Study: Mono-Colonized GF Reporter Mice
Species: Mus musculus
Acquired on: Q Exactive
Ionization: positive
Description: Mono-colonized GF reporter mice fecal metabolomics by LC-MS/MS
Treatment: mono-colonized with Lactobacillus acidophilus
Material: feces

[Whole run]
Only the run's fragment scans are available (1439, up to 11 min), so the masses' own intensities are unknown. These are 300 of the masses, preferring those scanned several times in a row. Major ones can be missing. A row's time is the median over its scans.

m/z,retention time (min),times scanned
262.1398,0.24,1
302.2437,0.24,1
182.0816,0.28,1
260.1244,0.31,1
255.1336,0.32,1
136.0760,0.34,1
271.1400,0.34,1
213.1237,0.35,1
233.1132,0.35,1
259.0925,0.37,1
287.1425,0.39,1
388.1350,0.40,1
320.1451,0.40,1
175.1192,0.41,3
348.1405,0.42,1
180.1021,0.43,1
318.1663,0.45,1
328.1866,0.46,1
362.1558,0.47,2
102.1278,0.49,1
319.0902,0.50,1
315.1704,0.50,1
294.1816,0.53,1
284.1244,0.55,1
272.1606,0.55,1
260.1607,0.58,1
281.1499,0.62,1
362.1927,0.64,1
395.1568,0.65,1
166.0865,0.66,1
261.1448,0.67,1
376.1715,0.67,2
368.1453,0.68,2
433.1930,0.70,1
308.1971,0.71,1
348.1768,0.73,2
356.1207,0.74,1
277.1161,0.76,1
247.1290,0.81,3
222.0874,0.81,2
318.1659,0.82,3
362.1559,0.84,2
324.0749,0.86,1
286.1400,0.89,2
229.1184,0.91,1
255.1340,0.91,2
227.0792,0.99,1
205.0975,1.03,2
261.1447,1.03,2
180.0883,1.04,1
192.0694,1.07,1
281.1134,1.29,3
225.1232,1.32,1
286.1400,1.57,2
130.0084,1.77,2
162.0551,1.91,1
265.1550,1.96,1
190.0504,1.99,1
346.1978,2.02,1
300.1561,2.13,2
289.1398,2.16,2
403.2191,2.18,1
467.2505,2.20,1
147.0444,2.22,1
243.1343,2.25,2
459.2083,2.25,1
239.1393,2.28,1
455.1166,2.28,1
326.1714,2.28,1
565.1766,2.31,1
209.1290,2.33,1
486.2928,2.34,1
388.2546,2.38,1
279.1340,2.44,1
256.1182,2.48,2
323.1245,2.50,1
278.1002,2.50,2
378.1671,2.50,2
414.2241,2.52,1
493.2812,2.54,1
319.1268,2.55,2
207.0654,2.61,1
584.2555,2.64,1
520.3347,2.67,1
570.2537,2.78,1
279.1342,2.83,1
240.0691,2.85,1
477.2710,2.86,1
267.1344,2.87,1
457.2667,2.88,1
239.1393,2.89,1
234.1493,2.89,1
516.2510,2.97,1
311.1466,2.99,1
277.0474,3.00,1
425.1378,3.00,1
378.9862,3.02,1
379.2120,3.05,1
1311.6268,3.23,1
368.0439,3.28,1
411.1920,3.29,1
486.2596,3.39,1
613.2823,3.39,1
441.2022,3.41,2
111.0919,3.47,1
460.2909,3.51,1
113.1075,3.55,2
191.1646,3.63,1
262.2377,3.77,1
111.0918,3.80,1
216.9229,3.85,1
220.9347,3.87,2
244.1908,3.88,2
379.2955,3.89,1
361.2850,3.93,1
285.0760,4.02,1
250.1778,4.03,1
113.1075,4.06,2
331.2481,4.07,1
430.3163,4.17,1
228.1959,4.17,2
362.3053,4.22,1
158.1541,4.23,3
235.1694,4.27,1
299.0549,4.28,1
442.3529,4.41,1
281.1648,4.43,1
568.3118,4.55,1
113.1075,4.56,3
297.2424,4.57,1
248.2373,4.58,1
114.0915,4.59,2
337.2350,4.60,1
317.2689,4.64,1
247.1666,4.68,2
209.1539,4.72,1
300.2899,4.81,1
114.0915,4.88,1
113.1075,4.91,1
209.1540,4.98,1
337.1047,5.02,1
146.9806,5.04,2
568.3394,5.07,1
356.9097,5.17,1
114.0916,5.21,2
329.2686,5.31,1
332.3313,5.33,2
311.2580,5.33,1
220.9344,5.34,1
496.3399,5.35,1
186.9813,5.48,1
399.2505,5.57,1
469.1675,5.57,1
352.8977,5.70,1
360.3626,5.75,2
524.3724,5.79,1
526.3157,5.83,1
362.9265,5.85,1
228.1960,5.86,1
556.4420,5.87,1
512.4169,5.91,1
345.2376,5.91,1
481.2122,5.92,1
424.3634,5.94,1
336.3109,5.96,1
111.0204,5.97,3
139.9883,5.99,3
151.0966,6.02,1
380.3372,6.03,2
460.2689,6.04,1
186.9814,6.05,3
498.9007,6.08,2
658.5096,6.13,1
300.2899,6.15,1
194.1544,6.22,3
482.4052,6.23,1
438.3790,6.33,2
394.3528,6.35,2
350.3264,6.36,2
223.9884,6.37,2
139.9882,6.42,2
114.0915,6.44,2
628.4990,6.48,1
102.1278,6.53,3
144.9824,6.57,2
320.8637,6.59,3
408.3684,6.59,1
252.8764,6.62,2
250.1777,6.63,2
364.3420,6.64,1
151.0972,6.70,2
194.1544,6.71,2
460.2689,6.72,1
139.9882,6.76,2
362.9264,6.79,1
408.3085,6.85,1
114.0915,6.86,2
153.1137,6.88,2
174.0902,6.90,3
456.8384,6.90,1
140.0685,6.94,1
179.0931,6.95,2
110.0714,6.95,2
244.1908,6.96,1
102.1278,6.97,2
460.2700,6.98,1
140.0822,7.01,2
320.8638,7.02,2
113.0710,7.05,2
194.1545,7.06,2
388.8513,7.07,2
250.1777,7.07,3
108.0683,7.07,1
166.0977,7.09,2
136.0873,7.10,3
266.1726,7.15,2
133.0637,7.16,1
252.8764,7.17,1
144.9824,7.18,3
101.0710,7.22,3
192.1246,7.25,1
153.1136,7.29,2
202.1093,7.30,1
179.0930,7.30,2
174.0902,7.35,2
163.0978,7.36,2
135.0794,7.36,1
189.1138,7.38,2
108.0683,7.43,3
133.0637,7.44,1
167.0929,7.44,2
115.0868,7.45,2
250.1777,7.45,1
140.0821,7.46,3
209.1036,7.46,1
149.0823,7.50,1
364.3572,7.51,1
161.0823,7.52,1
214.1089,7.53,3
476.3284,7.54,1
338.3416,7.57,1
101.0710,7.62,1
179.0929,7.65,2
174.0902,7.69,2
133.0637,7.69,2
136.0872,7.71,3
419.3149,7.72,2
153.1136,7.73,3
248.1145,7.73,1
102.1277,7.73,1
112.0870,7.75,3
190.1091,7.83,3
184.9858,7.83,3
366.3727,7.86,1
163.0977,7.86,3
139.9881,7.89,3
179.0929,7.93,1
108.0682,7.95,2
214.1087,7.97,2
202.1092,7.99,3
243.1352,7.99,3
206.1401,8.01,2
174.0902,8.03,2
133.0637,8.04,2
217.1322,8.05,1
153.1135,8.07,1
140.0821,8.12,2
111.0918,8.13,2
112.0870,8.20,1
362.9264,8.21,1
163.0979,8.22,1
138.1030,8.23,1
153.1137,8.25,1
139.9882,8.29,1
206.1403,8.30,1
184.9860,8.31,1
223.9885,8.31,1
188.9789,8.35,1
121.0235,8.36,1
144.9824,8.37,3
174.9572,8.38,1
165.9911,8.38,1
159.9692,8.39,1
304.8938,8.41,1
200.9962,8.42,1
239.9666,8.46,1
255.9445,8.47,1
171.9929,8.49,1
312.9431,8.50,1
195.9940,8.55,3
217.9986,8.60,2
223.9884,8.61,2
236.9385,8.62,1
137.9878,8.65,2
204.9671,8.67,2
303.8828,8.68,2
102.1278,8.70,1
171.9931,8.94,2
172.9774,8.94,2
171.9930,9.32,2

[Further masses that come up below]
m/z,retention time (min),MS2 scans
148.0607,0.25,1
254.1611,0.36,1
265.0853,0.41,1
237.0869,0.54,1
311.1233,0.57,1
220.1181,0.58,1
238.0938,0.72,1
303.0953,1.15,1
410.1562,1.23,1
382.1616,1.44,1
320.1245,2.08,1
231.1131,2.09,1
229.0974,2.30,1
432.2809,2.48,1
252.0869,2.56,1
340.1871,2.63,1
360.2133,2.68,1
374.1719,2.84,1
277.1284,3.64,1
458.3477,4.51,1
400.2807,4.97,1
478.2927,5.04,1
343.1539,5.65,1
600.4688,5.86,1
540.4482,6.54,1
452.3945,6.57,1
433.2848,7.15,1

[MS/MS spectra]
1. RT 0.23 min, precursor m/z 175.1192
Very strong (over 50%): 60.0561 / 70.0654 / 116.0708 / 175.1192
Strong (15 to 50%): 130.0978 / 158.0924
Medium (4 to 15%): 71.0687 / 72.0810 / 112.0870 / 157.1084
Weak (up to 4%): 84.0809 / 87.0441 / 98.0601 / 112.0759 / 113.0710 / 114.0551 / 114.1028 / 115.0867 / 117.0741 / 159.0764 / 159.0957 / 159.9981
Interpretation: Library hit: Arginine; C6H14N4O2; [M+H]+; N=C(N)NCCCC(N)C(=O)O.
Fragment ions:
- 175.1192: C6H15N4O2+ (precursor)
- 158.0924: C6H12N3O2+ loss of NH3
- 157.1084: C6H13N4O+ loss of H2O
- 130.0978: C5H12N3O+ loss of CH3NO
- 116.0708: C5H10NO2+ from *CCCC(N)C(=O)O
- 115.0867: C5H11N2O+ loss of CH4N2O
- 114.1028: C5H12N3+ loss of CH3NO2
- 113.0710: C5H9N2O+ loss of CH6N2O
- 112.0870: C5H10N3+ loss of CH5NO2
- 72.0810: C4H10N+
- 70.0654: C4H8N+

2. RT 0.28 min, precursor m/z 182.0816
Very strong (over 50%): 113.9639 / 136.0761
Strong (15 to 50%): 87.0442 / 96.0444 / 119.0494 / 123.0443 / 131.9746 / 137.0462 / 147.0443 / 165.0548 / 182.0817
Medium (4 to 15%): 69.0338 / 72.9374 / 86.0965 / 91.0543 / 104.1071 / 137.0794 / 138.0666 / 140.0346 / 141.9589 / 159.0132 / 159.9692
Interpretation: Tentatively Tyrosine, NC(Cc1ccc(O)cc1)C(=O)O (C9H11NO3, [M+H]+). (p = 0.67).
Fragment ions:
- 182.0817: C9H12NO3+ (precursor)
- 165.0548: C9H9O3+ loss of NH3
- 147.0443: C9H7O2+ loss of H2O + NH3
- 140.0346: C6H6NO3+ loss of C3H6
- 136.0761: C8H10NO+ loss of CH2O2
- 123.0443: C7H7O2+ loss of C2H5NO
- 119.0494: C8H7O+ loss of CH5NO2
- 96.0444: C5H6NO+ loss of C4H6O2
- 91.0543: C7H7+ loss of C2H5NO3
- 87.0442: C4H7O2+ loss of C5H5NO
- 69.0338: C4H5O+
Ranked candidates for C9H11NO3 [M+H]+:
- Tyrosine, NC(Cc1ccc(O)cc1)C(=O)O (0.67)
- not listed (0.33)

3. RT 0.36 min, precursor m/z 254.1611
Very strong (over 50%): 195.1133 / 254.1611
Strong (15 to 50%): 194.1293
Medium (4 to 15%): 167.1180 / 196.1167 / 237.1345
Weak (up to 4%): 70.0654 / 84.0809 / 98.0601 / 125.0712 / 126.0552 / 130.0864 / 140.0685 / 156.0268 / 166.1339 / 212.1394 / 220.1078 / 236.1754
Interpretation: Tentatively Verpacamide A, NC(N)=NCCCC1NC(=O)C2CCCN2C1=O or a related isomer (C11H19N5O2, [M+H]+). (p = 0.60).
Fragment ions:
- 254.1611: C11H20N5O2+ (precursor)
- 237.1345: C11H17N4O2+ loss of NH3
- 195.1133: C10H15N2O2+ loss of CH5N3
- 194.1293: C10H16N3O+ loss of CH4N2O
- 167.1180: C9H15N2O+ loss of C2H5N3O

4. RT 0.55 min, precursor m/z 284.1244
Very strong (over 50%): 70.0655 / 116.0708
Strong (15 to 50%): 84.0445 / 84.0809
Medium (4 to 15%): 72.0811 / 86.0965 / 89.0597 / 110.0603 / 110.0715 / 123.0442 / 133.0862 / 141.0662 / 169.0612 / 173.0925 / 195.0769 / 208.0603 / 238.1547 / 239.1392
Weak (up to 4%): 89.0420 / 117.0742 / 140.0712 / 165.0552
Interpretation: Tentatively O=C1CCC(C(=O)NCC(=O)N2CCCC2C(=O)O)N1 or a related isomer (C12H17N3O5, [M+H]+). (p = 0.62).
Fragment ions:
- 208.0603: C10H10NO4+ loss of C2H8N2O
- 195.0769: C9H11N2O3+ loss of C3H7NO2
- 173.0925: C7H13N2O3+
- 169.0612: C7H9N2O3+
- 141.0662: C6H9N2O2+
- 133.0862: C6H13O3+
- 123.0442: C7H7O2+
- 116.0708: C5H10NO2+
- 110.0715: C5H8N3+
- 110.0603: C6H8NO+
- 89.0597: C4H9O2+
- 86.0965: C5H12N+
- 84.0809: C5H10N+
- 84.0445: C4H6NO+
- 72.0811: C4H10N+
- 70.0655: C4H8N+

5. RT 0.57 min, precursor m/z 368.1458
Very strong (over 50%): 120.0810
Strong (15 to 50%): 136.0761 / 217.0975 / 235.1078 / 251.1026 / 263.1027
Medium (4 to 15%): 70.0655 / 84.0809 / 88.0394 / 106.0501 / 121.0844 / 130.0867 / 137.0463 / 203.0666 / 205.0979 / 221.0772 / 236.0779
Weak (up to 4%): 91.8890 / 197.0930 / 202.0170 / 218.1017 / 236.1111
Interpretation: Likely Phe-Asp-Ser, NC(Cc1ccccc1)C(=O)NC(CC(=O)O)C(=O)NC(CO)C(=O)O or a close isomer (C16H21N3O7, [M+H]+). (p = 0.73).
Fragment ions:
- 263.1027: C13H15N2O4+
- 251.1026: C12H15N2O4+
- 235.1078: C12H15N2O3+
- 221.0772: C7H13N2O6+
- 217.0975: C12H13N2O2+
- 205.0979: C11H13N2O2+
- 203.0666: C7H11N2O5+
- 136.0761: C8H10NO+
- 130.0867: C6H12NO2+
- 120.0810: C8H10N+
- 106.0501: C3H8NO3+
- 88.0394: C3H6NO2+
- 84.0809: C5H10N+
- 70.0655: C4H8N+

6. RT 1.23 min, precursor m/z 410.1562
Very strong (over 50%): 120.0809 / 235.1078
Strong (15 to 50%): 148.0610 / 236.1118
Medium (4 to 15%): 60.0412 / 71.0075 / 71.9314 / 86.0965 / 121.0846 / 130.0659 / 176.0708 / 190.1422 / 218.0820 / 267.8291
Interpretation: Tentatively Asp-Phe-Glu, NC(CC(=O)O)C(=O)NC(Cc1ccccc1)C(=O)NC(CCC(=O)O)C(=O)O or a related isomer (C18H23N3O8, [M+H]+). (p = 0.60).
Fragment ions:
- 235.1078: C12H15N2O3+
- 218.0820: C12H12NO3+
- 176.0708: C10H10NO2+
- 148.0610: C5H10NO4+
- 130.0659: C9H8N+
- 120.0809: C8H10N+
- 86.0965: C5H12N+

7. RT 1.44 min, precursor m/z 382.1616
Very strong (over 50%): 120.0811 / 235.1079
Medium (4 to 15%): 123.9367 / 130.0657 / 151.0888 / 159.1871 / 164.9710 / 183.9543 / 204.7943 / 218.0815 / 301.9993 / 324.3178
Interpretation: Tentatively Asp-Phe-Thr, CC(O)C(NC(=O)C(Cc1ccccc1)NC(=O)C(N)CC(=O)O)C(=O)O or a related isomer (C17H23N3O7, [M+H]+). (p = 0.50).
Fragment ions:
- 235.1079: C12H15N2O3+
- 218.0815: C12H12NO3+
- 130.0657: C9H8N+
- 120.0811: C8H10N+
Ranked candidates for C17H23N3O7 [M+H]+:
- Asp-Phe-Thr, CC(O)C(NC(=O)C(Cc1ccccc1)NC(=O)C(N)CC(=O)O)C(=O)O (0.12)
- Phe-Asp-Thr, CC(O)C(NC(=O)C(CC(=O)O)NC(=O)C(N)Cc1ccccc1)C(=O)O (0.05)
- not listed (0.83)

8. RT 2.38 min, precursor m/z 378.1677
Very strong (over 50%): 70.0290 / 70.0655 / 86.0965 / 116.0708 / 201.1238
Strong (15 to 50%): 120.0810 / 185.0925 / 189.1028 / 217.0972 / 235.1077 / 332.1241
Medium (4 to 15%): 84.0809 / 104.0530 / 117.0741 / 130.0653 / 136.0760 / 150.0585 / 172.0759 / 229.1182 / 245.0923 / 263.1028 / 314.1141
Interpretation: Tentatively Asp-Phe-Pro, NC(CC(=O)O)C(=O)NC(Cc1ccccc1)C(=O)N1CCCC1C(=O)O or a related isomer (C18H23N3O6, [M+H]+). (p = 0.67).
Fragment ions:
- 332.1241: C16H18N3O5+ loss of C2H6O
- 314.1141: C16H16N3O4+
- 263.1028: C13H15N2O4+
- 245.0923: C13H13N2O3+
- 235.1077: C12H15N2O3+
- 229.1182: C10H17N2O4+
- 217.0972: C12H13N2O2+
- 201.1238: C9H17N2O3+
- 189.1028: C11H13N2O+
- 185.0925: C8H13N2O3+
- 172.0759: C11H10NO+
- 136.0760: C8H10NO+
- 130.0653: C9H8N+
- 120.0810: C8H10N+
- 116.0708: C5H10NO2+
- 86.0965: C5H12N+
- 84.0809: C5H10N+
- 70.0655: C4H8N+
- 70.0290: C3H4NO+

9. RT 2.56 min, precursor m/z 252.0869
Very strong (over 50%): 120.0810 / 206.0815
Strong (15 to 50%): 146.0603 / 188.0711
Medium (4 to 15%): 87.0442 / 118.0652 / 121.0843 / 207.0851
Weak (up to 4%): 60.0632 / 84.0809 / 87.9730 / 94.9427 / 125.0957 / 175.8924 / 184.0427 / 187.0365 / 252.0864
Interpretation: Likely n-carboxyacetyl-d-phenylalanine, O=C(O)CC(=O)NC(Cc1ccccc1)C(=O)O (C12H13NO5, [M+H]+). (p = 0.74).
Fragment ions:
- 252.0864: C12H14NO5+ (precursor)
- 206.0815: C11H12NO3+ loss of CH2O2
- 188.0711: C11H10NO2+ loss of CH2O2 + H2O
- 146.0603: C9H8NO+
- 120.0810: C8H10N+ phenylalanine immonium
- 118.0652: C8H8N+
- 87.0442: C4H7O2+
Ranked candidates for C12H13NO5 [M+H]+:
- n-carboxyacetyl-d-phenylalanine, O=C(O)CC(=O)NC(Cc1ccccc1)C(=O)O (0.74)
- not listed (0.26)

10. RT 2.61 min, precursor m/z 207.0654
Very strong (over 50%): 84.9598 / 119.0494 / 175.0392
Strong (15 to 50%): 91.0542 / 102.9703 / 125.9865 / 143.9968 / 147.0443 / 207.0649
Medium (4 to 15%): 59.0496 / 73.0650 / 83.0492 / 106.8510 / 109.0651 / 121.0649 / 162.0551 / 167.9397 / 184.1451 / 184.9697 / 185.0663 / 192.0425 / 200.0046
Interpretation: Likely Sinapic acid, COc1cc(C=CC(=O)O)cc(OC)c1O (C11H12O5, [M+H-H2O]+). (p = 0.82). Likely class: Cinnamic acids and derivatives.
Fragment ions:
- 207.0649: C11H11O4+ (precursor)
- 192.0425: C10H8O4+•
- 175.0392: C10H7O3+ loss of CH4O
- 147.0443: C9H7O2+ coumaroyl acylium
- 121.0649: C8H9O+ loss of C3H2O3
- 119.0494: C8H7O+ loss of C3H4O3
- 109.0651: C7H9O+ loss of C4H2O3
- 91.0542: C7H7+ benzyl/tropylium
- 83.0492: C5H7O+
- 59.0496: C3H7O+
Ranked candidates for C11H12O5 [M+H-H2O]+:
- Sinapic acid, COc1cc(C=CC(=O)O)cc(OC)c1O (0.82)
- not listed (0.18)

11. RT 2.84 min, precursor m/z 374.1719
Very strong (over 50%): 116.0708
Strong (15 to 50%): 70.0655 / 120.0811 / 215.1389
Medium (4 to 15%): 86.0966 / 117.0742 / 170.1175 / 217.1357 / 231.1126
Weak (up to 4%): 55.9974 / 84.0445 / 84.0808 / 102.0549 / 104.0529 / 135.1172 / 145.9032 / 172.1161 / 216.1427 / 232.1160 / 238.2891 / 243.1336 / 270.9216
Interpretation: Tentatively O=C1CCC(C(=O)NC(Cc2ccccc2)C(=O)N2CCCC2C(=O)O)N1 or a related isomer (C19H23N3O5, [M+H]+). (p = 0.58).
Fragment ions:
- 231.1126: C13H15N2O2+
- 215.1389: C10H19N2O3+
- 170.1175: C9H16NO2+
- 120.0811: C8H10N+
- 116.0708: C5H10NO2+
- 86.0966: C5H12N+
- 70.0655: C4H8N+

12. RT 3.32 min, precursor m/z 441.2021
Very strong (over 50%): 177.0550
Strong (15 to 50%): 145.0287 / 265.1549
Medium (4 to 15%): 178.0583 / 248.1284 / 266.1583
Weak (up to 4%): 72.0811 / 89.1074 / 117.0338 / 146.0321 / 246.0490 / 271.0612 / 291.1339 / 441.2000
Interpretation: Neutral formula C24H28N2O6 ([M+H]+); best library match Diferuloyl putrescine, SMILES COc1cc(C=CC(=O)NCCCCNC(=O)C=Cc2ccc(O)c(OC)c2)ccc1O.
Fragment ions:
- 441.2000: C24H29N2O6+ (precursor)
- 291.1339: C15H19N2O4+ from *C(=O)NCCCCNC(=O)C=Cc1ccc(O)c(OC)c1
- 265.1549: C14H21N2O3+ from *NCCCCNC(=O)C=Cc1ccc(O)c(OC)c1
- 248.1284: C14H18NO3+ from *CCCCNC(=O)C=Cc1ccc(O)c(OC)c1
- 177.0550: C10H9O3+ feruloyl acylium
- 145.0287: C9H5O2+
- 117.0338: C8H5O+

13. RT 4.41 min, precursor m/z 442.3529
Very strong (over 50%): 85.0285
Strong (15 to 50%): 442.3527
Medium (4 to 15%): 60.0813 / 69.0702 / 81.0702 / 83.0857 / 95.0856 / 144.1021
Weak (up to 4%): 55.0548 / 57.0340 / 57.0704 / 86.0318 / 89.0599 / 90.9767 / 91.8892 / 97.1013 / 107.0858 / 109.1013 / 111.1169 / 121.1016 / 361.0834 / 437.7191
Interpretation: Lipid: CAR 18:1;O (C25H47NO5, [M+H]+).
Fragment ions:
- 442.3527: C25H48NO5+ (precursor)
- 144.1021: C7H14NO2+
- 95.0856: C7H11+
- 85.0285: C4H5O2+
- 83.0857: C6H11+
- 81.0702: C6H9+
- 69.0702: C5H9+
- 60.0813: C3H10N+

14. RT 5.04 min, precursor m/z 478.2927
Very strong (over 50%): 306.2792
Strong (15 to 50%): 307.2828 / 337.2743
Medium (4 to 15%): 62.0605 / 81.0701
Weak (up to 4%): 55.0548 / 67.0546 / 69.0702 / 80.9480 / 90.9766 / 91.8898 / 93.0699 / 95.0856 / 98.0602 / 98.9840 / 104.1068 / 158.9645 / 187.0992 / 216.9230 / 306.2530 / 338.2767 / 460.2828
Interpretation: Tentatively GP-NAE 18:2, CCCCCC=CCC=CCCCCCCCC(=O)NCCOP(=O)(O)OCC(O)CO or a related isomer (C23H44NO7P, [M+H]+). (p = 0.56). Likely class: Glycerophospholipids.
Fragment ions:
- 337.2743: C21H37O3+
- 306.2792: C20H36NO+
- 81.0701: C6H9+
- 62.0605: C2H8NO+

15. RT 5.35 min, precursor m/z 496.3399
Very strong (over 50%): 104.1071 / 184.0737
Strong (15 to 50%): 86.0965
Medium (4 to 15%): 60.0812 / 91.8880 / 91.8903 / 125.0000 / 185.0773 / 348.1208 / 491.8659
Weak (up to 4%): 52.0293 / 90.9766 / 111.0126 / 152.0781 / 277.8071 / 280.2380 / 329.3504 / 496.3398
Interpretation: lysophosphatidylcholine; LPC 16:0; C24H50NO7P; [M+H]+.
Fragment ions:
- 496.3398: C24H51NO7P+ (precursor)
- 184.0737: C5H15NO4P+
- 125.0000: C2H6O4P+
- 104.1071: C5H14NO+
- 86.0965: C5H12N+
- 60.0812: C3H10N+

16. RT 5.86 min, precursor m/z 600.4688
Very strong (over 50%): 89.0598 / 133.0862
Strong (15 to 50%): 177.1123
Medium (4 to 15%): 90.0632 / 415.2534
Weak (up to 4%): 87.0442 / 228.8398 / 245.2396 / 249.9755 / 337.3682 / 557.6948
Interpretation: Likely Polidocanol, CCCCCCCCCCCCOCCOCCOCCOCCOCCOCCOCCOCCOCCO or a close isomer (C30H62O10, [M+NH4]+). (p = 0.85). Likely class: Organooxygen compounds.
Fragment ions:
- 415.2534: C18H39O10+
- 177.1123: C8H17O4+
- 133.0862: C6H13O3+
- 89.0598: C4H9O2+

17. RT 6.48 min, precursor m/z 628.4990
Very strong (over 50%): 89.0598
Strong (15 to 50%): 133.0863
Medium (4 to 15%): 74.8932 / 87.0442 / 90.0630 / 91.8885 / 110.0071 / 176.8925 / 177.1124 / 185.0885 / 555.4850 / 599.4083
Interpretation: Tentatively CCCCCCCCCCCCCCOCCOCCOCCOCCOCCOCCOCCOCCOCCO or a related isomer (C32H66O10, [M+NH4]+). (p = 0.64). Likely class: Organooxygen compounds.
Fragment ions:
- 177.1124: C8H17O4+
- 133.0863: C6H13O3+
- 89.0598: C4H9O2+
- 87.0442: C4H7O2+

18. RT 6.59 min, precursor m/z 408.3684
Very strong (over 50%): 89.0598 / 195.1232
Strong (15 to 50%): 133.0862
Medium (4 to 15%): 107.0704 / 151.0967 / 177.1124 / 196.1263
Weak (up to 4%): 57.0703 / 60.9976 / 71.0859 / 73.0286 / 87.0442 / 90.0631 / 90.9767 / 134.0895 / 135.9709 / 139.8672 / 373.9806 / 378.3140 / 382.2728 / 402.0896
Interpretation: Tentatively 2-[2-[2-(2-tetradecoxyethoxy)ethoxy]ethoxy]ethanol, CCCCCCCCCCCCCCOCCOCCOCCOCCO or a related isomer (C22H46O5, [M+NH4]+). (p = 0.64). Likely class: Organooxygen compounds.
Fragment ions:
- 195.1232: C8H19O5+
- 151.0967: C6H15O4+
- 107.0704: C4H11O3+

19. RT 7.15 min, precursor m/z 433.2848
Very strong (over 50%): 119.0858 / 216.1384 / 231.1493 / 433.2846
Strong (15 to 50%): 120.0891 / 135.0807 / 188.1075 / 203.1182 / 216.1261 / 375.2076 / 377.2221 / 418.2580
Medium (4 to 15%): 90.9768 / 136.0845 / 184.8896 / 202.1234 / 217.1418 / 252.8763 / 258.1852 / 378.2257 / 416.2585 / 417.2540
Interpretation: Likely CCOc1ccc2c(c1)C(C)=CC(C)(C)N2c1cc(OCC)cc2c1NC(C)(C)C=C2C (C28H36N2O2, [M+H]+). (p = 0.75).
Fragment ions:
- 433.2846: C28H37N2O2+ (precursor)
- 417.2540: C27H33N2O2+ loss of CH4
- 416.2585: C28H34NO2+ loss of NH3
- 377.2221: C24H29N2O2+ loss of C4H8
- 375.2076: C24H27N2O2+ loss of C4H10
- 258.1852: C17H24NO+
- 231.1493: C14H19N2O+
- 216.1384: C14H18NO+
- 216.1261: C13H16N2O+•
- 203.1182: C12H15N2O+
- 202.1234: C13H16NO+
- 188.1075: C12H14NO+
- 135.0807: C9H11O+
- 119.0858: C9H11+
Ranked candidates for C28H36N2O2 [M+H]+:
- CCOc1ccc2c(c1)C(C)=CC(C)(C)N2c1cc(OCC)cc2c1NC(C)(C)C=C2C (0.75)
- not listed (0.25)

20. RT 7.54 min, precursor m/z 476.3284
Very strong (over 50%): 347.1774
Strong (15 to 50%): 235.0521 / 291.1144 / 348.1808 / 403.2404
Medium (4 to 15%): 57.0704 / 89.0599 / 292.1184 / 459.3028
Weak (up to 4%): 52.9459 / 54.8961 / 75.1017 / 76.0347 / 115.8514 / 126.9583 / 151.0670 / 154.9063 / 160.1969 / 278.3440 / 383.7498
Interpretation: Tentatively bis(2,4-ditert-butylphenyl) hydrogen phosphite, CC(C)(C)c1ccc(OP(O)Oc2ccc(C(C)(C)C)cc2C(C)(C)C)c(C(C)(C)C)c1 (C28H43O3P, [M+NH4]+). (p = 0.57).
Fragment ions:
- 459.3028: C28H44O3P+ loss of NH3
- 403.2404: C24H36O3P+ loss of C4H11N
- 347.1774: C20H28O3P+
- 291.1144: C16H20O3P+
- 235.0521: C12H12O3P+
- 57.0704: C4H9+
Ranked candidates for C28H43O3P [M+NH4]+:
- bis(2,4-ditert-butylphenyl) hydrogen phosphite, CC(C)(C)c1ccc(OP(O)Oc2ccc(C(C)(C)C)cc2C(C)(C)C)c(C(C)(C)C)c1 (0.57)
- not listed (0.43)

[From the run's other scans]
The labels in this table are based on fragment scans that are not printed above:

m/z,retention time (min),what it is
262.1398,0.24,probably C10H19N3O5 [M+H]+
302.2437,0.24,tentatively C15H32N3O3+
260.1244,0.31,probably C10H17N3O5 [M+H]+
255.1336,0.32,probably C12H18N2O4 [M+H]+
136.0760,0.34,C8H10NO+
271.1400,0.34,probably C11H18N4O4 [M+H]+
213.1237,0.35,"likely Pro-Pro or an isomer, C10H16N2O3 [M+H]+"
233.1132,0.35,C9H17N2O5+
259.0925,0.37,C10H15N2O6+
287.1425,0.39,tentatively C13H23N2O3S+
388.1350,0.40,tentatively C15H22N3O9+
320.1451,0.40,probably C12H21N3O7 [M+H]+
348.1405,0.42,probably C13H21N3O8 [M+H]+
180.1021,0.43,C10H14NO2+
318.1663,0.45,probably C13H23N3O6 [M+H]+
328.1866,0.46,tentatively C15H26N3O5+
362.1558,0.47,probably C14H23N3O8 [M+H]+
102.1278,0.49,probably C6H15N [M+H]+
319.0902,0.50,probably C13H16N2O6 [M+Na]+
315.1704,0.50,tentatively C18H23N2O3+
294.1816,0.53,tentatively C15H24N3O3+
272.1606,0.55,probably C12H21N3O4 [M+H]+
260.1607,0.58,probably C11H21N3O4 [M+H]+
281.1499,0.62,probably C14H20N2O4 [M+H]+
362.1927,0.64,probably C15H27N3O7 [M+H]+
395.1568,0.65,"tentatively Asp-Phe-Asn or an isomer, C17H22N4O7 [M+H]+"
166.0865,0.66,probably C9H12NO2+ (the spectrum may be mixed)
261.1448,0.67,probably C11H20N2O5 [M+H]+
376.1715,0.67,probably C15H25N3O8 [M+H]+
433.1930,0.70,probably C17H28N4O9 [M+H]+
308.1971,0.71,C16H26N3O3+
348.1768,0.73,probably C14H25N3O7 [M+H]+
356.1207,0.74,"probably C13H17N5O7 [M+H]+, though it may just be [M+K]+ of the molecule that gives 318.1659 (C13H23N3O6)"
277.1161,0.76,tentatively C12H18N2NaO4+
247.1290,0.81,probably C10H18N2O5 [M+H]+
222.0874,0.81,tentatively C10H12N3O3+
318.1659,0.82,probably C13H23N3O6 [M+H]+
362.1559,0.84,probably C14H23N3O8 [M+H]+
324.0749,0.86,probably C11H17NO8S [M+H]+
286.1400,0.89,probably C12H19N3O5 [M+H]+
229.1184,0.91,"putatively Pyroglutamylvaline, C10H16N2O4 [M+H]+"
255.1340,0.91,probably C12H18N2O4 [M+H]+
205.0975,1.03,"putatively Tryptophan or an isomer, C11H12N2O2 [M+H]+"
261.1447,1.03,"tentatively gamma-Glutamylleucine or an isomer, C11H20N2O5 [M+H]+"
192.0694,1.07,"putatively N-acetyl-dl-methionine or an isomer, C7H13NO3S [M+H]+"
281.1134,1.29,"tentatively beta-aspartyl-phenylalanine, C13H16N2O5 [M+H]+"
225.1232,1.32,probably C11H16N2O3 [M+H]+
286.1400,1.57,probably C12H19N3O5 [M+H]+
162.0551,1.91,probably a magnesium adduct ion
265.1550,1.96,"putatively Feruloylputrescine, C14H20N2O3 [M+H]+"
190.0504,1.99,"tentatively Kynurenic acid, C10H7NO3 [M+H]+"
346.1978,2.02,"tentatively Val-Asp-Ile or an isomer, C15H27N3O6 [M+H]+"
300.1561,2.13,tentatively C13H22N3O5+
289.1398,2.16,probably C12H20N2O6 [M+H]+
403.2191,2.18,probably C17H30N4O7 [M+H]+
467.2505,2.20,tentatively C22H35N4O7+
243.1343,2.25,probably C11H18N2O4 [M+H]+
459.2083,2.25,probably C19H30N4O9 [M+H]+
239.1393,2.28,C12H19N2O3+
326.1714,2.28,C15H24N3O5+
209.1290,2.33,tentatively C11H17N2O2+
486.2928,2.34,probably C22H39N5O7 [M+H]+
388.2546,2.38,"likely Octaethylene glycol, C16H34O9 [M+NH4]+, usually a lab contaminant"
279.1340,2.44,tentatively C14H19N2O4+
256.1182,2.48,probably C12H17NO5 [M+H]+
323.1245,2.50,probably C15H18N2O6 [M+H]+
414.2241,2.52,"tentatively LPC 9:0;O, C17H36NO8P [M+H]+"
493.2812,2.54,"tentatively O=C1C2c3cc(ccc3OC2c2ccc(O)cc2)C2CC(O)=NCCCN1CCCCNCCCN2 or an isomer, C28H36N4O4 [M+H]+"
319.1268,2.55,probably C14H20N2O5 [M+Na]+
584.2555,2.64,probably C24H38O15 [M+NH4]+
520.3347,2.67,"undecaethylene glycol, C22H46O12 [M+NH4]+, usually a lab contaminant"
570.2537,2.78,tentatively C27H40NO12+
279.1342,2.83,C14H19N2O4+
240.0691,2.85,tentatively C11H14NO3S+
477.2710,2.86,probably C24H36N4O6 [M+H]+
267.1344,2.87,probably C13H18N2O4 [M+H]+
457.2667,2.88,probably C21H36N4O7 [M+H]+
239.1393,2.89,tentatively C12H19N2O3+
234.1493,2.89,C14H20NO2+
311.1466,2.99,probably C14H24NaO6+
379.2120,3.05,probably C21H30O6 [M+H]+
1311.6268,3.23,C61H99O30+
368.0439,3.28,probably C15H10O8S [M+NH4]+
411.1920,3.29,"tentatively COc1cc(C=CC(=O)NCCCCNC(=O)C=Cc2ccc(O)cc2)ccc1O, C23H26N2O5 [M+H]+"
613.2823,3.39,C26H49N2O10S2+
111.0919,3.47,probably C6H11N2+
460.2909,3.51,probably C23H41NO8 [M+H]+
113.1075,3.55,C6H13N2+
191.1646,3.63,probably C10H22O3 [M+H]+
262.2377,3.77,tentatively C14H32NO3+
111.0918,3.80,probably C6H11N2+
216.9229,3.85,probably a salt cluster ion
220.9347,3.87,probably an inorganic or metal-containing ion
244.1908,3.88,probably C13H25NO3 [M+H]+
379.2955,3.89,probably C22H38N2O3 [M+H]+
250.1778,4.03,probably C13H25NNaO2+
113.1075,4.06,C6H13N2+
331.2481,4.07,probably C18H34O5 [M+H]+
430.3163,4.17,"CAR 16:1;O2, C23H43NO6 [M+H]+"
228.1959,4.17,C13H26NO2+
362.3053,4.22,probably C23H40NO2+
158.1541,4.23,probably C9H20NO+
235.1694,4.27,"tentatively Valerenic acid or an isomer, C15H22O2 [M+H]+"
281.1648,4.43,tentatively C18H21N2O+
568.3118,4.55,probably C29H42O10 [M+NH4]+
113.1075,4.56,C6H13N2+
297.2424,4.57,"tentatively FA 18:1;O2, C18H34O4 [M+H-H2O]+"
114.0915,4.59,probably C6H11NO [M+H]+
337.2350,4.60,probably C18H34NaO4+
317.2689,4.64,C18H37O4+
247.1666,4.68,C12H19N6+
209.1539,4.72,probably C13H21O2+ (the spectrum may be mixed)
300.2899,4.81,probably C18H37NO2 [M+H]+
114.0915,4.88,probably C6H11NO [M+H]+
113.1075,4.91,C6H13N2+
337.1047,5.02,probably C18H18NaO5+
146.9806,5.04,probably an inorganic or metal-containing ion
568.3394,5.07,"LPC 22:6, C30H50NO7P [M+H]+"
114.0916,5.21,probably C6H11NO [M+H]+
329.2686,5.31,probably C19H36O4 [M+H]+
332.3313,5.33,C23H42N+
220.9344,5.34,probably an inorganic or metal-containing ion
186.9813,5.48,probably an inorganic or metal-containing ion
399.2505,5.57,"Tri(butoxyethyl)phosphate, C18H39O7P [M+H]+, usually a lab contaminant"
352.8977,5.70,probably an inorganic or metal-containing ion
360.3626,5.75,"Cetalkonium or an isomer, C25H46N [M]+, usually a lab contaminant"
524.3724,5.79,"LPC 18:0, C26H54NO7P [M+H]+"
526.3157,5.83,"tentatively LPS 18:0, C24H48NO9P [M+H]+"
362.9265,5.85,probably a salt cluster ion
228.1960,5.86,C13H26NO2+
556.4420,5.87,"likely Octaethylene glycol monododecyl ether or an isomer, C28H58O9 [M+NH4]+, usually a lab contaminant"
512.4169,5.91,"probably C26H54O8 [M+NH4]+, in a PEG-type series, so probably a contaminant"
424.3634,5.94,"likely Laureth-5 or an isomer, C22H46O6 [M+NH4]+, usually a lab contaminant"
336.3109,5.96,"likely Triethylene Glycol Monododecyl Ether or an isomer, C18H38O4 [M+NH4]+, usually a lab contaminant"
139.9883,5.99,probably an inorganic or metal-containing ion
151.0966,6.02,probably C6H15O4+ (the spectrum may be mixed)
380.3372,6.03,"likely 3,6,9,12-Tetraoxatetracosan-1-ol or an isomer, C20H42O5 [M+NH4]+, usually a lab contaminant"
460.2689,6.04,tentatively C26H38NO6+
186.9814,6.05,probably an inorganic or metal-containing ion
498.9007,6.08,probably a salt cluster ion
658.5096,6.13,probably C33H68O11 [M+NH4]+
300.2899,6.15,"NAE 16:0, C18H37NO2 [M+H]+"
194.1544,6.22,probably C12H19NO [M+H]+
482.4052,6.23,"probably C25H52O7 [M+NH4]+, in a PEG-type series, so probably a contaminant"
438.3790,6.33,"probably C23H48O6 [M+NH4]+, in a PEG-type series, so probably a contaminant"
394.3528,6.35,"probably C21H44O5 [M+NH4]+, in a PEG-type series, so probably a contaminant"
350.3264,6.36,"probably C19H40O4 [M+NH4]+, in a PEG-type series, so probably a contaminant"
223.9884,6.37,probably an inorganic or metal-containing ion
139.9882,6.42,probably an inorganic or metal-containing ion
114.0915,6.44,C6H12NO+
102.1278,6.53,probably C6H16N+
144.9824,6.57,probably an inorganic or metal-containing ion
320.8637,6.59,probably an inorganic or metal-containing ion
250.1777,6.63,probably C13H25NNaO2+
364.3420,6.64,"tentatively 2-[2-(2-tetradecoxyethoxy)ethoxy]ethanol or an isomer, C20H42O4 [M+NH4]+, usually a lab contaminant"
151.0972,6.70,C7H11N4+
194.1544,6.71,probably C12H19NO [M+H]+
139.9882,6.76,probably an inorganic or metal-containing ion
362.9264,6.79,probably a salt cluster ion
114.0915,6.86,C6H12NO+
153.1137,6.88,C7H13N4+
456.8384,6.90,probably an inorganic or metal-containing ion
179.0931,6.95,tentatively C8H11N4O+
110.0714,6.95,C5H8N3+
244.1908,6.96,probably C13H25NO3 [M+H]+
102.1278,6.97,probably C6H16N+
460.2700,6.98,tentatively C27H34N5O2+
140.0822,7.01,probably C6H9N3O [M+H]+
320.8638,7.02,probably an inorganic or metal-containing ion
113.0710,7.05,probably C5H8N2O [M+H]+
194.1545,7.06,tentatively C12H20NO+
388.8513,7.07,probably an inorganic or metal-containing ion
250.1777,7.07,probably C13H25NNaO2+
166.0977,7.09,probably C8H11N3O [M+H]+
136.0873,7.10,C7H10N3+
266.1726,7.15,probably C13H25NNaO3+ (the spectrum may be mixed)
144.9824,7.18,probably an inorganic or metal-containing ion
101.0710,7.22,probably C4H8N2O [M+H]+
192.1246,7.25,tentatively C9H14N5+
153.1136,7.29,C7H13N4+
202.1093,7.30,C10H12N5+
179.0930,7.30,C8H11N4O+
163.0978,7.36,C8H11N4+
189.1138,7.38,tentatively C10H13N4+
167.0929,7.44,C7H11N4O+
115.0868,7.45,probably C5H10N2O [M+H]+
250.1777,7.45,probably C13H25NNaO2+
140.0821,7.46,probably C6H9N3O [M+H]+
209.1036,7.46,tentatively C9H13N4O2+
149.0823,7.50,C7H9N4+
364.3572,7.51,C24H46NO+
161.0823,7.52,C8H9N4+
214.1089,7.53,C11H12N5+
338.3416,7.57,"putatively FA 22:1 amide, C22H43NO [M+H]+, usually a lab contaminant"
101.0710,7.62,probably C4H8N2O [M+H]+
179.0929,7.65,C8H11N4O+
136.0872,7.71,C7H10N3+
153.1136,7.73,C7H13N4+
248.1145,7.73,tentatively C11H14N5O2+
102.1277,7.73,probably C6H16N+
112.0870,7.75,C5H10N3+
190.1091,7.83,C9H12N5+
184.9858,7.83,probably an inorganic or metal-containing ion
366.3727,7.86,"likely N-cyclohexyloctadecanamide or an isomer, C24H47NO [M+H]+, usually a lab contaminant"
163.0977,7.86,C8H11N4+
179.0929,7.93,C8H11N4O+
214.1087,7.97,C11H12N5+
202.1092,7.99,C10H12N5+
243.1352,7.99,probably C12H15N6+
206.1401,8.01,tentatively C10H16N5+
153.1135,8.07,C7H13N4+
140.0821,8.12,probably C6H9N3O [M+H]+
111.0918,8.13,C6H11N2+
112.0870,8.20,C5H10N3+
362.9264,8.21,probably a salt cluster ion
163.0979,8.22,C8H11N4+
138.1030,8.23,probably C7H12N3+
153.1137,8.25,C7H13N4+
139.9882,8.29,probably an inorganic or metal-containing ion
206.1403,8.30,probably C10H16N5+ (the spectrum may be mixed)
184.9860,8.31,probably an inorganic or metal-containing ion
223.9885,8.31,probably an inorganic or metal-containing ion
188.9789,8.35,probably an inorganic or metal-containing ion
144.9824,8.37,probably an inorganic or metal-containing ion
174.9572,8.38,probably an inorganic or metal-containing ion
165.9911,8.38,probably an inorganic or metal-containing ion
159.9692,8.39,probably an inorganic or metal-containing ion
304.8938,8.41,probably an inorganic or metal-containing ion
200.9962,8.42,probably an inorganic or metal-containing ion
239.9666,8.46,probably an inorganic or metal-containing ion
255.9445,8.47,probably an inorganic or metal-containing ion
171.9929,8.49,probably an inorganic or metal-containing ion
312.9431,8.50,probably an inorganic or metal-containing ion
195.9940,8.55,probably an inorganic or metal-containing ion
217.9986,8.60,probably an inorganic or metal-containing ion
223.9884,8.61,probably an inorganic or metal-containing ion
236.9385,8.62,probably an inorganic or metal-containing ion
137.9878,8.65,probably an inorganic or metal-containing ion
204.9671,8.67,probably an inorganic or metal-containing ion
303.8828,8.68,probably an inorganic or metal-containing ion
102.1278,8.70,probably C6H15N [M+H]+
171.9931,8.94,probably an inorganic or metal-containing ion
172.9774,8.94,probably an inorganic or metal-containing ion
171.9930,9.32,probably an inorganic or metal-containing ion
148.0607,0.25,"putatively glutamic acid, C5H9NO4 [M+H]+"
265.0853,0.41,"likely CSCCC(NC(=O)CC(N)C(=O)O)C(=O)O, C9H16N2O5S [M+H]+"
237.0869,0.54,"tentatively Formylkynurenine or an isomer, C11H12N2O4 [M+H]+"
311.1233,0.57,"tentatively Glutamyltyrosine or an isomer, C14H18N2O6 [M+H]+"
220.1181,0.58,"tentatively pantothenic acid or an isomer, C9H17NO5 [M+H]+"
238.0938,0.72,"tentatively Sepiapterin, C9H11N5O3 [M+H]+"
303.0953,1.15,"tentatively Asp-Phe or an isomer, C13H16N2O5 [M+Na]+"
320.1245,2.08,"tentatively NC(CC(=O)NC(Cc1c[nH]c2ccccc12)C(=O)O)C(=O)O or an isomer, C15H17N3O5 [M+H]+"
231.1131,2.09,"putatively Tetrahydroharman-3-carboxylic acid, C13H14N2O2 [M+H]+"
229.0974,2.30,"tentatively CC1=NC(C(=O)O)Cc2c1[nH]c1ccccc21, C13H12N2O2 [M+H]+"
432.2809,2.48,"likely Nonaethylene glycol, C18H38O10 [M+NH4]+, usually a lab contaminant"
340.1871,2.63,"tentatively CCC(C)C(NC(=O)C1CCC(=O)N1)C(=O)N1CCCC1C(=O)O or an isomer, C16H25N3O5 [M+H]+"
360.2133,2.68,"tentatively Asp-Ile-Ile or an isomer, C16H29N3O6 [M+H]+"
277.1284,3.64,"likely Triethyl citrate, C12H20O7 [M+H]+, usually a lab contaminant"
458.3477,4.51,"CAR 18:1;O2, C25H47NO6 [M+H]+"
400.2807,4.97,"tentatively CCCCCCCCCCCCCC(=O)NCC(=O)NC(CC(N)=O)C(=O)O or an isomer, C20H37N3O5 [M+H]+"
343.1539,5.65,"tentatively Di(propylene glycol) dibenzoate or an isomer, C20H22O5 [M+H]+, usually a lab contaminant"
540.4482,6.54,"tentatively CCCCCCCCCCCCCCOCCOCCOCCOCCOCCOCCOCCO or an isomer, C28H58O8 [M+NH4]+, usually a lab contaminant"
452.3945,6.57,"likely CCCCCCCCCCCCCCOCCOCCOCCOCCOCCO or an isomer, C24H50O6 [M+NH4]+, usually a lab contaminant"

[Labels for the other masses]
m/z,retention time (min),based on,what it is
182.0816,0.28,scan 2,"tentatively Tyrosine, C9H11NO3 [M+H]+"
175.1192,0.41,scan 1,"putatively Arginine, C6H14N4O2 [M+H]+"
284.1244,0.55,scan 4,"tentatively O=C1CCC(C(=O)NCC(=O)N2CCCC2C(=O)O)N1 or an isomer, C12H17N3O5 [M+H]+"
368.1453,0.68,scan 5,"likely Phe-Asp-Ser or an isomer, C16H21N3O7 [M+H]+"
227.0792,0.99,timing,probably [M+Na]+ of the molecule that gives 205.0975 (putatively Tryptophan or an isomer)
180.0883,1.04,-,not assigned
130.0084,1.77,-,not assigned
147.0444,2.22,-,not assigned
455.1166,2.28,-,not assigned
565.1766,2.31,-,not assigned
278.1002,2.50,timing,probably [M+Na]+ of the molecule that gives 256.1182 (C12H17NO5)
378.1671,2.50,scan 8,"tentatively Asp-Phe-Pro or an isomer, C18H23N3O6 [M+H]+"
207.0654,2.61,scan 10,"likely Sinapic acid, C11H12O5 [M+H-H2O]+"
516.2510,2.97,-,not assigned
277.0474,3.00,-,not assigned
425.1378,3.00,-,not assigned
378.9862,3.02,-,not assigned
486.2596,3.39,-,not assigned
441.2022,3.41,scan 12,"putatively Diferuloyl putrescine, C24H28N2O6 [M+H]+"
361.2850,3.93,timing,probably [M+H-H2O]+ of the molecule that gives 379.2955 (C22H38N2O3)
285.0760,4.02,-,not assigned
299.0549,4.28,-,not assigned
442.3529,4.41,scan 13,"CAR 18:1;O, C25H47NO5 [M+H]+"
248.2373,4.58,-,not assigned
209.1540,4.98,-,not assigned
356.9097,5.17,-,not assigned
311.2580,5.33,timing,probably [M+H-H2O]+ of the molecule that gives 329.2686 (C19H36O4)
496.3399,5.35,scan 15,"LPC 16:0, C24H50NO7P [M+H]+"
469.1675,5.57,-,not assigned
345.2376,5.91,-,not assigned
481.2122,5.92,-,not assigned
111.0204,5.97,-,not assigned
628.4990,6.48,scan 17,"tentatively CCCCCCCCCCCCCCOCCOCCOCCOCCOCCOCCOCCOCCOCCO or an isomer, C32H66O10 [M+NH4]+, usually a lab contaminant"
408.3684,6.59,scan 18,"tentatively 2-[2-[2-(2-tetradecoxyethoxy)ethoxy]ethoxy]ethanol or an isomer, C22H46O5 [M+NH4]+, usually a lab contaminant"
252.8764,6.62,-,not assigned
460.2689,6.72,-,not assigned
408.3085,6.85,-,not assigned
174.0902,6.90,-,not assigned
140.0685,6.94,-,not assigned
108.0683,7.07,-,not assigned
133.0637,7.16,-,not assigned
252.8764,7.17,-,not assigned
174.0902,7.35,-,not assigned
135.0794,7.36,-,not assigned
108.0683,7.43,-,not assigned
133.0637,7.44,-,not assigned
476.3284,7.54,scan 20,"tentatively bis(2,4-ditert-butylphenyl) hydrogen phosphite, C28H43O3P [M+NH4]+, usually a lab contaminant"
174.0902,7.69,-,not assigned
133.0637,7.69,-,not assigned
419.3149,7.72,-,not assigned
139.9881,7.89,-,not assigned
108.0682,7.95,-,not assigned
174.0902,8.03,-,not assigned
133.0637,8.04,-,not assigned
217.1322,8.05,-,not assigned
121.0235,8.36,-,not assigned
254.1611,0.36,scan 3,"tentatively Verpacamide A or an isomer, C11H19N5O2 [M+H]+"
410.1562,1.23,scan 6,"tentatively Asp-Phe-Glu or an isomer, C18H23N3O8 [M+H]+"
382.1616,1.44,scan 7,"tentatively Asp-Phe-Thr or an isomer, C17H23N3O7 [M+H]+"
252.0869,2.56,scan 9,"likely n-carboxyacetyl-d-phenylalanine, C12H13NO5 [M+H]+"
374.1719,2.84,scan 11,"tentatively O=C1CCC(C(=O)NC(Cc2ccccc2)C(=O)N2CCCC2C(=O)O)N1 or an isomer, C19H23N3O5 [M+H]+"
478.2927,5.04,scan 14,"tentatively GP-NAE 18:2 or an isomer, C23H44NO7P [M+H]+"
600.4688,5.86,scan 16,"likely Polidocanol or an isomer, C30H62O10 [M+NH4]+, usually a lab contaminant"
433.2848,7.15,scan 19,"likely CCOc1ccc2c(c1)C(C)=CC(C)(C)N2c1cc(OCC)cc2c1NC(C)(C)C=C2C, C28H36N2O2 [M+H]+, usually a lab contaminant"

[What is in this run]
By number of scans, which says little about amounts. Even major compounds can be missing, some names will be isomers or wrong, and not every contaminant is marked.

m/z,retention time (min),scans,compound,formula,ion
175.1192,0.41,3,putatively Arginine,C6H14N4O2,[M+H]+
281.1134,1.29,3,tentatively beta-aspartyl-phenylalanine,C13H16N2O5,[M+H]+
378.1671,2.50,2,tentatively Asp-Phe-Pro or an isomer,C18H23N3O6,[M+H]+
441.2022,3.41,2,putatively Diferuloyl putrescine,C24H28N2O6,[M+H]+
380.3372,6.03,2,"likely 3,6,9,12-Tetraoxatetracosan-1-ol or an isomer, usually a lab contaminant",C20H42O5,[M+NH4]+
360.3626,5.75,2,"Cetalkonium or an isomer, usually a lab contaminant",C25H46N,[M]+
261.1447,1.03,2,tentatively gamma-Glutamylleucine or an isomer,C11H20N2O5,[M+H]+
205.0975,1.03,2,putatively Tryptophan or an isomer,C11H12N2O2,[M+H]+
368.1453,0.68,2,likely Phe-Asp-Ser or an isomer,C16H21N3O7,[M+H]+
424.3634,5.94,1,"likely Laureth-5 or an isomer, usually a lab contaminant",C22H46O6,[M+NH4]+
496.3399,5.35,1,LPC 16:0,C24H50NO7P,[M+H]+
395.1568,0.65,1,tentatively Asp-Phe-Asn or an isomer,C17H22N4O7,[M+H]+
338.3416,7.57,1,"putatively FA 22:1 amide, usually a lab contaminant",C22H43NO,[M+H]+
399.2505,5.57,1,"Tri(butoxyethyl)phosphate, usually a lab contaminant",C18H39O7P,[M+H]+
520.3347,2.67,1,"undecaethylene glycol, usually a lab contaminant",C22H46O12,[M+NH4]+
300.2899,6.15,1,NAE 16:0,C18H37NO2,[M+H]+
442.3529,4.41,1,CAR 18:1;O,C25H47NO5,[M+H]+
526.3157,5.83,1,tentatively LPS 18:0,C24H48NO9P,[M+H]+
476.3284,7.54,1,"tentatively bis(2,4-ditert-butylphenyl) hydrogen phosphite, usually a lab contaminant",C28H43O3P,[M+NH4]+
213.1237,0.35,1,likely Pro-Pro or an isomer,C10H16N2O3,[M+H]+
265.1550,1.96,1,putatively Feruloylputrescine,C14H20N2O3,[M+H]+
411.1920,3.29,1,tentatively COc1cc(C=CC(=O)NCCCCNC(=O)C=Cc2ccc(O)cc2)ccc1O,C23H26N2O5,[M+H]+
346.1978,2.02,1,tentatively Val-Asp-Ile or an isomer,C15H27N3O6,[M+H]+
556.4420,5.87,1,"likely Octaethylene glycol monododecyl ether or an isomer, usually a lab contaminant",C28H58O9,[M+NH4]+
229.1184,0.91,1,putatively Pyroglutamylvaline,C10H16N2O4,[M+H]+
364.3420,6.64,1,"tentatively 2-[2-(2-tetradecoxyethoxy)ethoxy]ethanol or an isomer, usually a lab contaminant",C20H42O4,[M+NH4]+
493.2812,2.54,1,tentatively O=C1C2c3cc(ccc3OC2c2ccc(O)cc2)C2CC(O)=NCCCN1CCCCNCCCN2 or an isomer,C28H36N4O4,[M+H]+
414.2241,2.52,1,tentatively LPC 9:0;O,C17H36NO8P,[M+H]+
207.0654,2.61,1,likely Sinapic acid,C11H12O5,[M+H-H2O]+
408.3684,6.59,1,"tentatively 2-[2-[2-(2-tetradecoxyethoxy)ethoxy]ethoxy]ethanol or an isomer, usually a lab contaminant",C22H46O5,[M+NH4]+
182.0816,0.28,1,tentatively Tyrosine,C9H11NO3,[M+H]+
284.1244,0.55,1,tentatively O=C1CCC(C(=O)NCC(=O)N2CCCC2C(=O)O)N1 or an isomer,C12H17N3O5,[M+H]+
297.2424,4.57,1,tentatively FA 18:1;O2,C18H34O4,[M+H-H2O]+
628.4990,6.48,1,"tentatively CCCCCCCCCCCCCCOCCOCCOCCOCCOCCOCCOCCOCCOCCO or an isomer, usually a lab contaminant",C32H66O10,[M+NH4]+
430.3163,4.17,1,CAR 16:1;O2,C23H43NO6,[M+H]+
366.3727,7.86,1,"likely N-cyclohexyloctadecanamide or an isomer, usually a lab contaminant",C24H47NO,[M+H]+
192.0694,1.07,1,putatively N-acetyl-dl-methionine or an isomer,C7H13NO3S,[M+H]+
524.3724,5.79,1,LPC 18:0,C26H54NO7P,[M+H]+
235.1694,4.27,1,tentatively Valerenic acid or an isomer,C15H22O2,[M+H]+
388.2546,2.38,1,"likely Octaethylene glycol, usually a lab contaminant",C16H34O9,[M+NH4]+
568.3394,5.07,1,LPC 22:6,C30H50NO7P,[M+H]+
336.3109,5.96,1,"likely Triethylene Glycol Monododecyl Ether or an isomer, usually a lab contaminant",C18H38O4,[M+NH4]+
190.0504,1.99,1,tentatively Kynurenic acid,C10H7NO3,[M+H]+
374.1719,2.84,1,tentatively O=C1CCC(C(=O)NC(Cc2ccccc2)C(=O)N2CCCC2C(=O)O)N1 or an isomer,C19H23N3O5,[M+H]+
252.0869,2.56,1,likely n-carboxyacetyl-d-phenylalanine,C12H13NO5,[M+H]+
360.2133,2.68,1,tentatively Asp-Ile-Ile or an isomer,C16H29N3O6,[M+H]+
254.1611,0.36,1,tentatively Verpacamide A or an isomer,C11H19N5O2,[M+H]+
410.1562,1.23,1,tentatively Asp-Phe-Glu or an isomer,C18H23N3O8,[M+H]+
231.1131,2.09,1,putatively Tetrahydroharman-3-carboxylic acid,C13H14N2O2,[M+H]+
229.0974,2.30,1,tentatively CC1=NC(C(=O)O)Cc2c1[nH]c1ccccc21,C13H12N2O2,[M+H]+
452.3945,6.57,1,"likely CCCCCCCCCCCCCCOCCOCCOCCOCCOCCO or an isomer, usually a lab contaminant",C24H50O6,[M+NH4]+
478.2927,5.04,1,tentatively GP-NAE 18:2 or an isomer,C23H44NO7P,[M+H]+
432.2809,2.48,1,"likely Nonaethylene glycol, usually a lab contaminant",C18H38O10,[M+NH4]+
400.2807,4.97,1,tentatively CCCCCCCCCCCCCC(=O)NCC(=O)NC(CC(N)=O)C(=O)O or an isomer,C20H37N3O5,[M+H]+
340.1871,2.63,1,tentatively CCC(C)C(NC(=O)C1CCC(=O)N1)C(=O)N1CCCC1C(=O)O or an isomer,C16H25N3O5,[M+H]+
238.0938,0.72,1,tentatively Sepiapterin,C9H11N5O3,[M+H]+
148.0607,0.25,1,putatively glutamic acid,C5H9NO4,[M+H]+
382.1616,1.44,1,tentatively Asp-Phe-Thr or an isomer,C17H23N3O7,[M+H]+
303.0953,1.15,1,tentatively Asp-Phe or an isomer,C13H16N2O5,[M+Na]+
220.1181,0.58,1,tentatively pantothenic acid or an isomer,C9H17NO5,[M+H]+
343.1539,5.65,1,"tentatively Di(propylene glycol) dibenzoate or an isomer, usually a lab contaminant",C20H22O5,[M+H]+
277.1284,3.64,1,"likely Triethyl citrate, usually a lab contaminant",C12H20O7,[M+H]+
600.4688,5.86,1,"likely Polidocanol or an isomer, usually a lab contaminant",C30H62O10,[M+NH4]+
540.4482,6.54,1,"tentatively CCCCCCCCCCCCCCOCCOCCOCCOCCOCCOCCOCCO or an isomer, usually a lab contaminant",C28H58O8,[M+NH4]+
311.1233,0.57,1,tentatively Glutamyltyrosine or an isomer,C14H18N2O6,[M+H]+
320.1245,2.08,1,tentatively NC(CC(=O)NC(Cc1c[nH]c2ccccc12)C(=O)O)C(=O)O or an isomer,C15H17N3O5,[M+H]+
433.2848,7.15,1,"likely CCOc1ccc2c(c1)C(C)=CC(C)(C)N2c1cc(OCC)cc2c1NC(C)(C)C=C2C, usually a lab contaminant",C28H36N2O2,[M+H]+
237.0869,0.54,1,tentatively Formylkynurenine or an isomer,C11H12N2O4,[M+H]+
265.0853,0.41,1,likely CSCCC(NC(=O)CC(N)C(=O)O)C(=O)O,C9H16N2O5S,[M+H]+
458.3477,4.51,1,CAR 18:1;O2,C25H47NO6,[M+H]+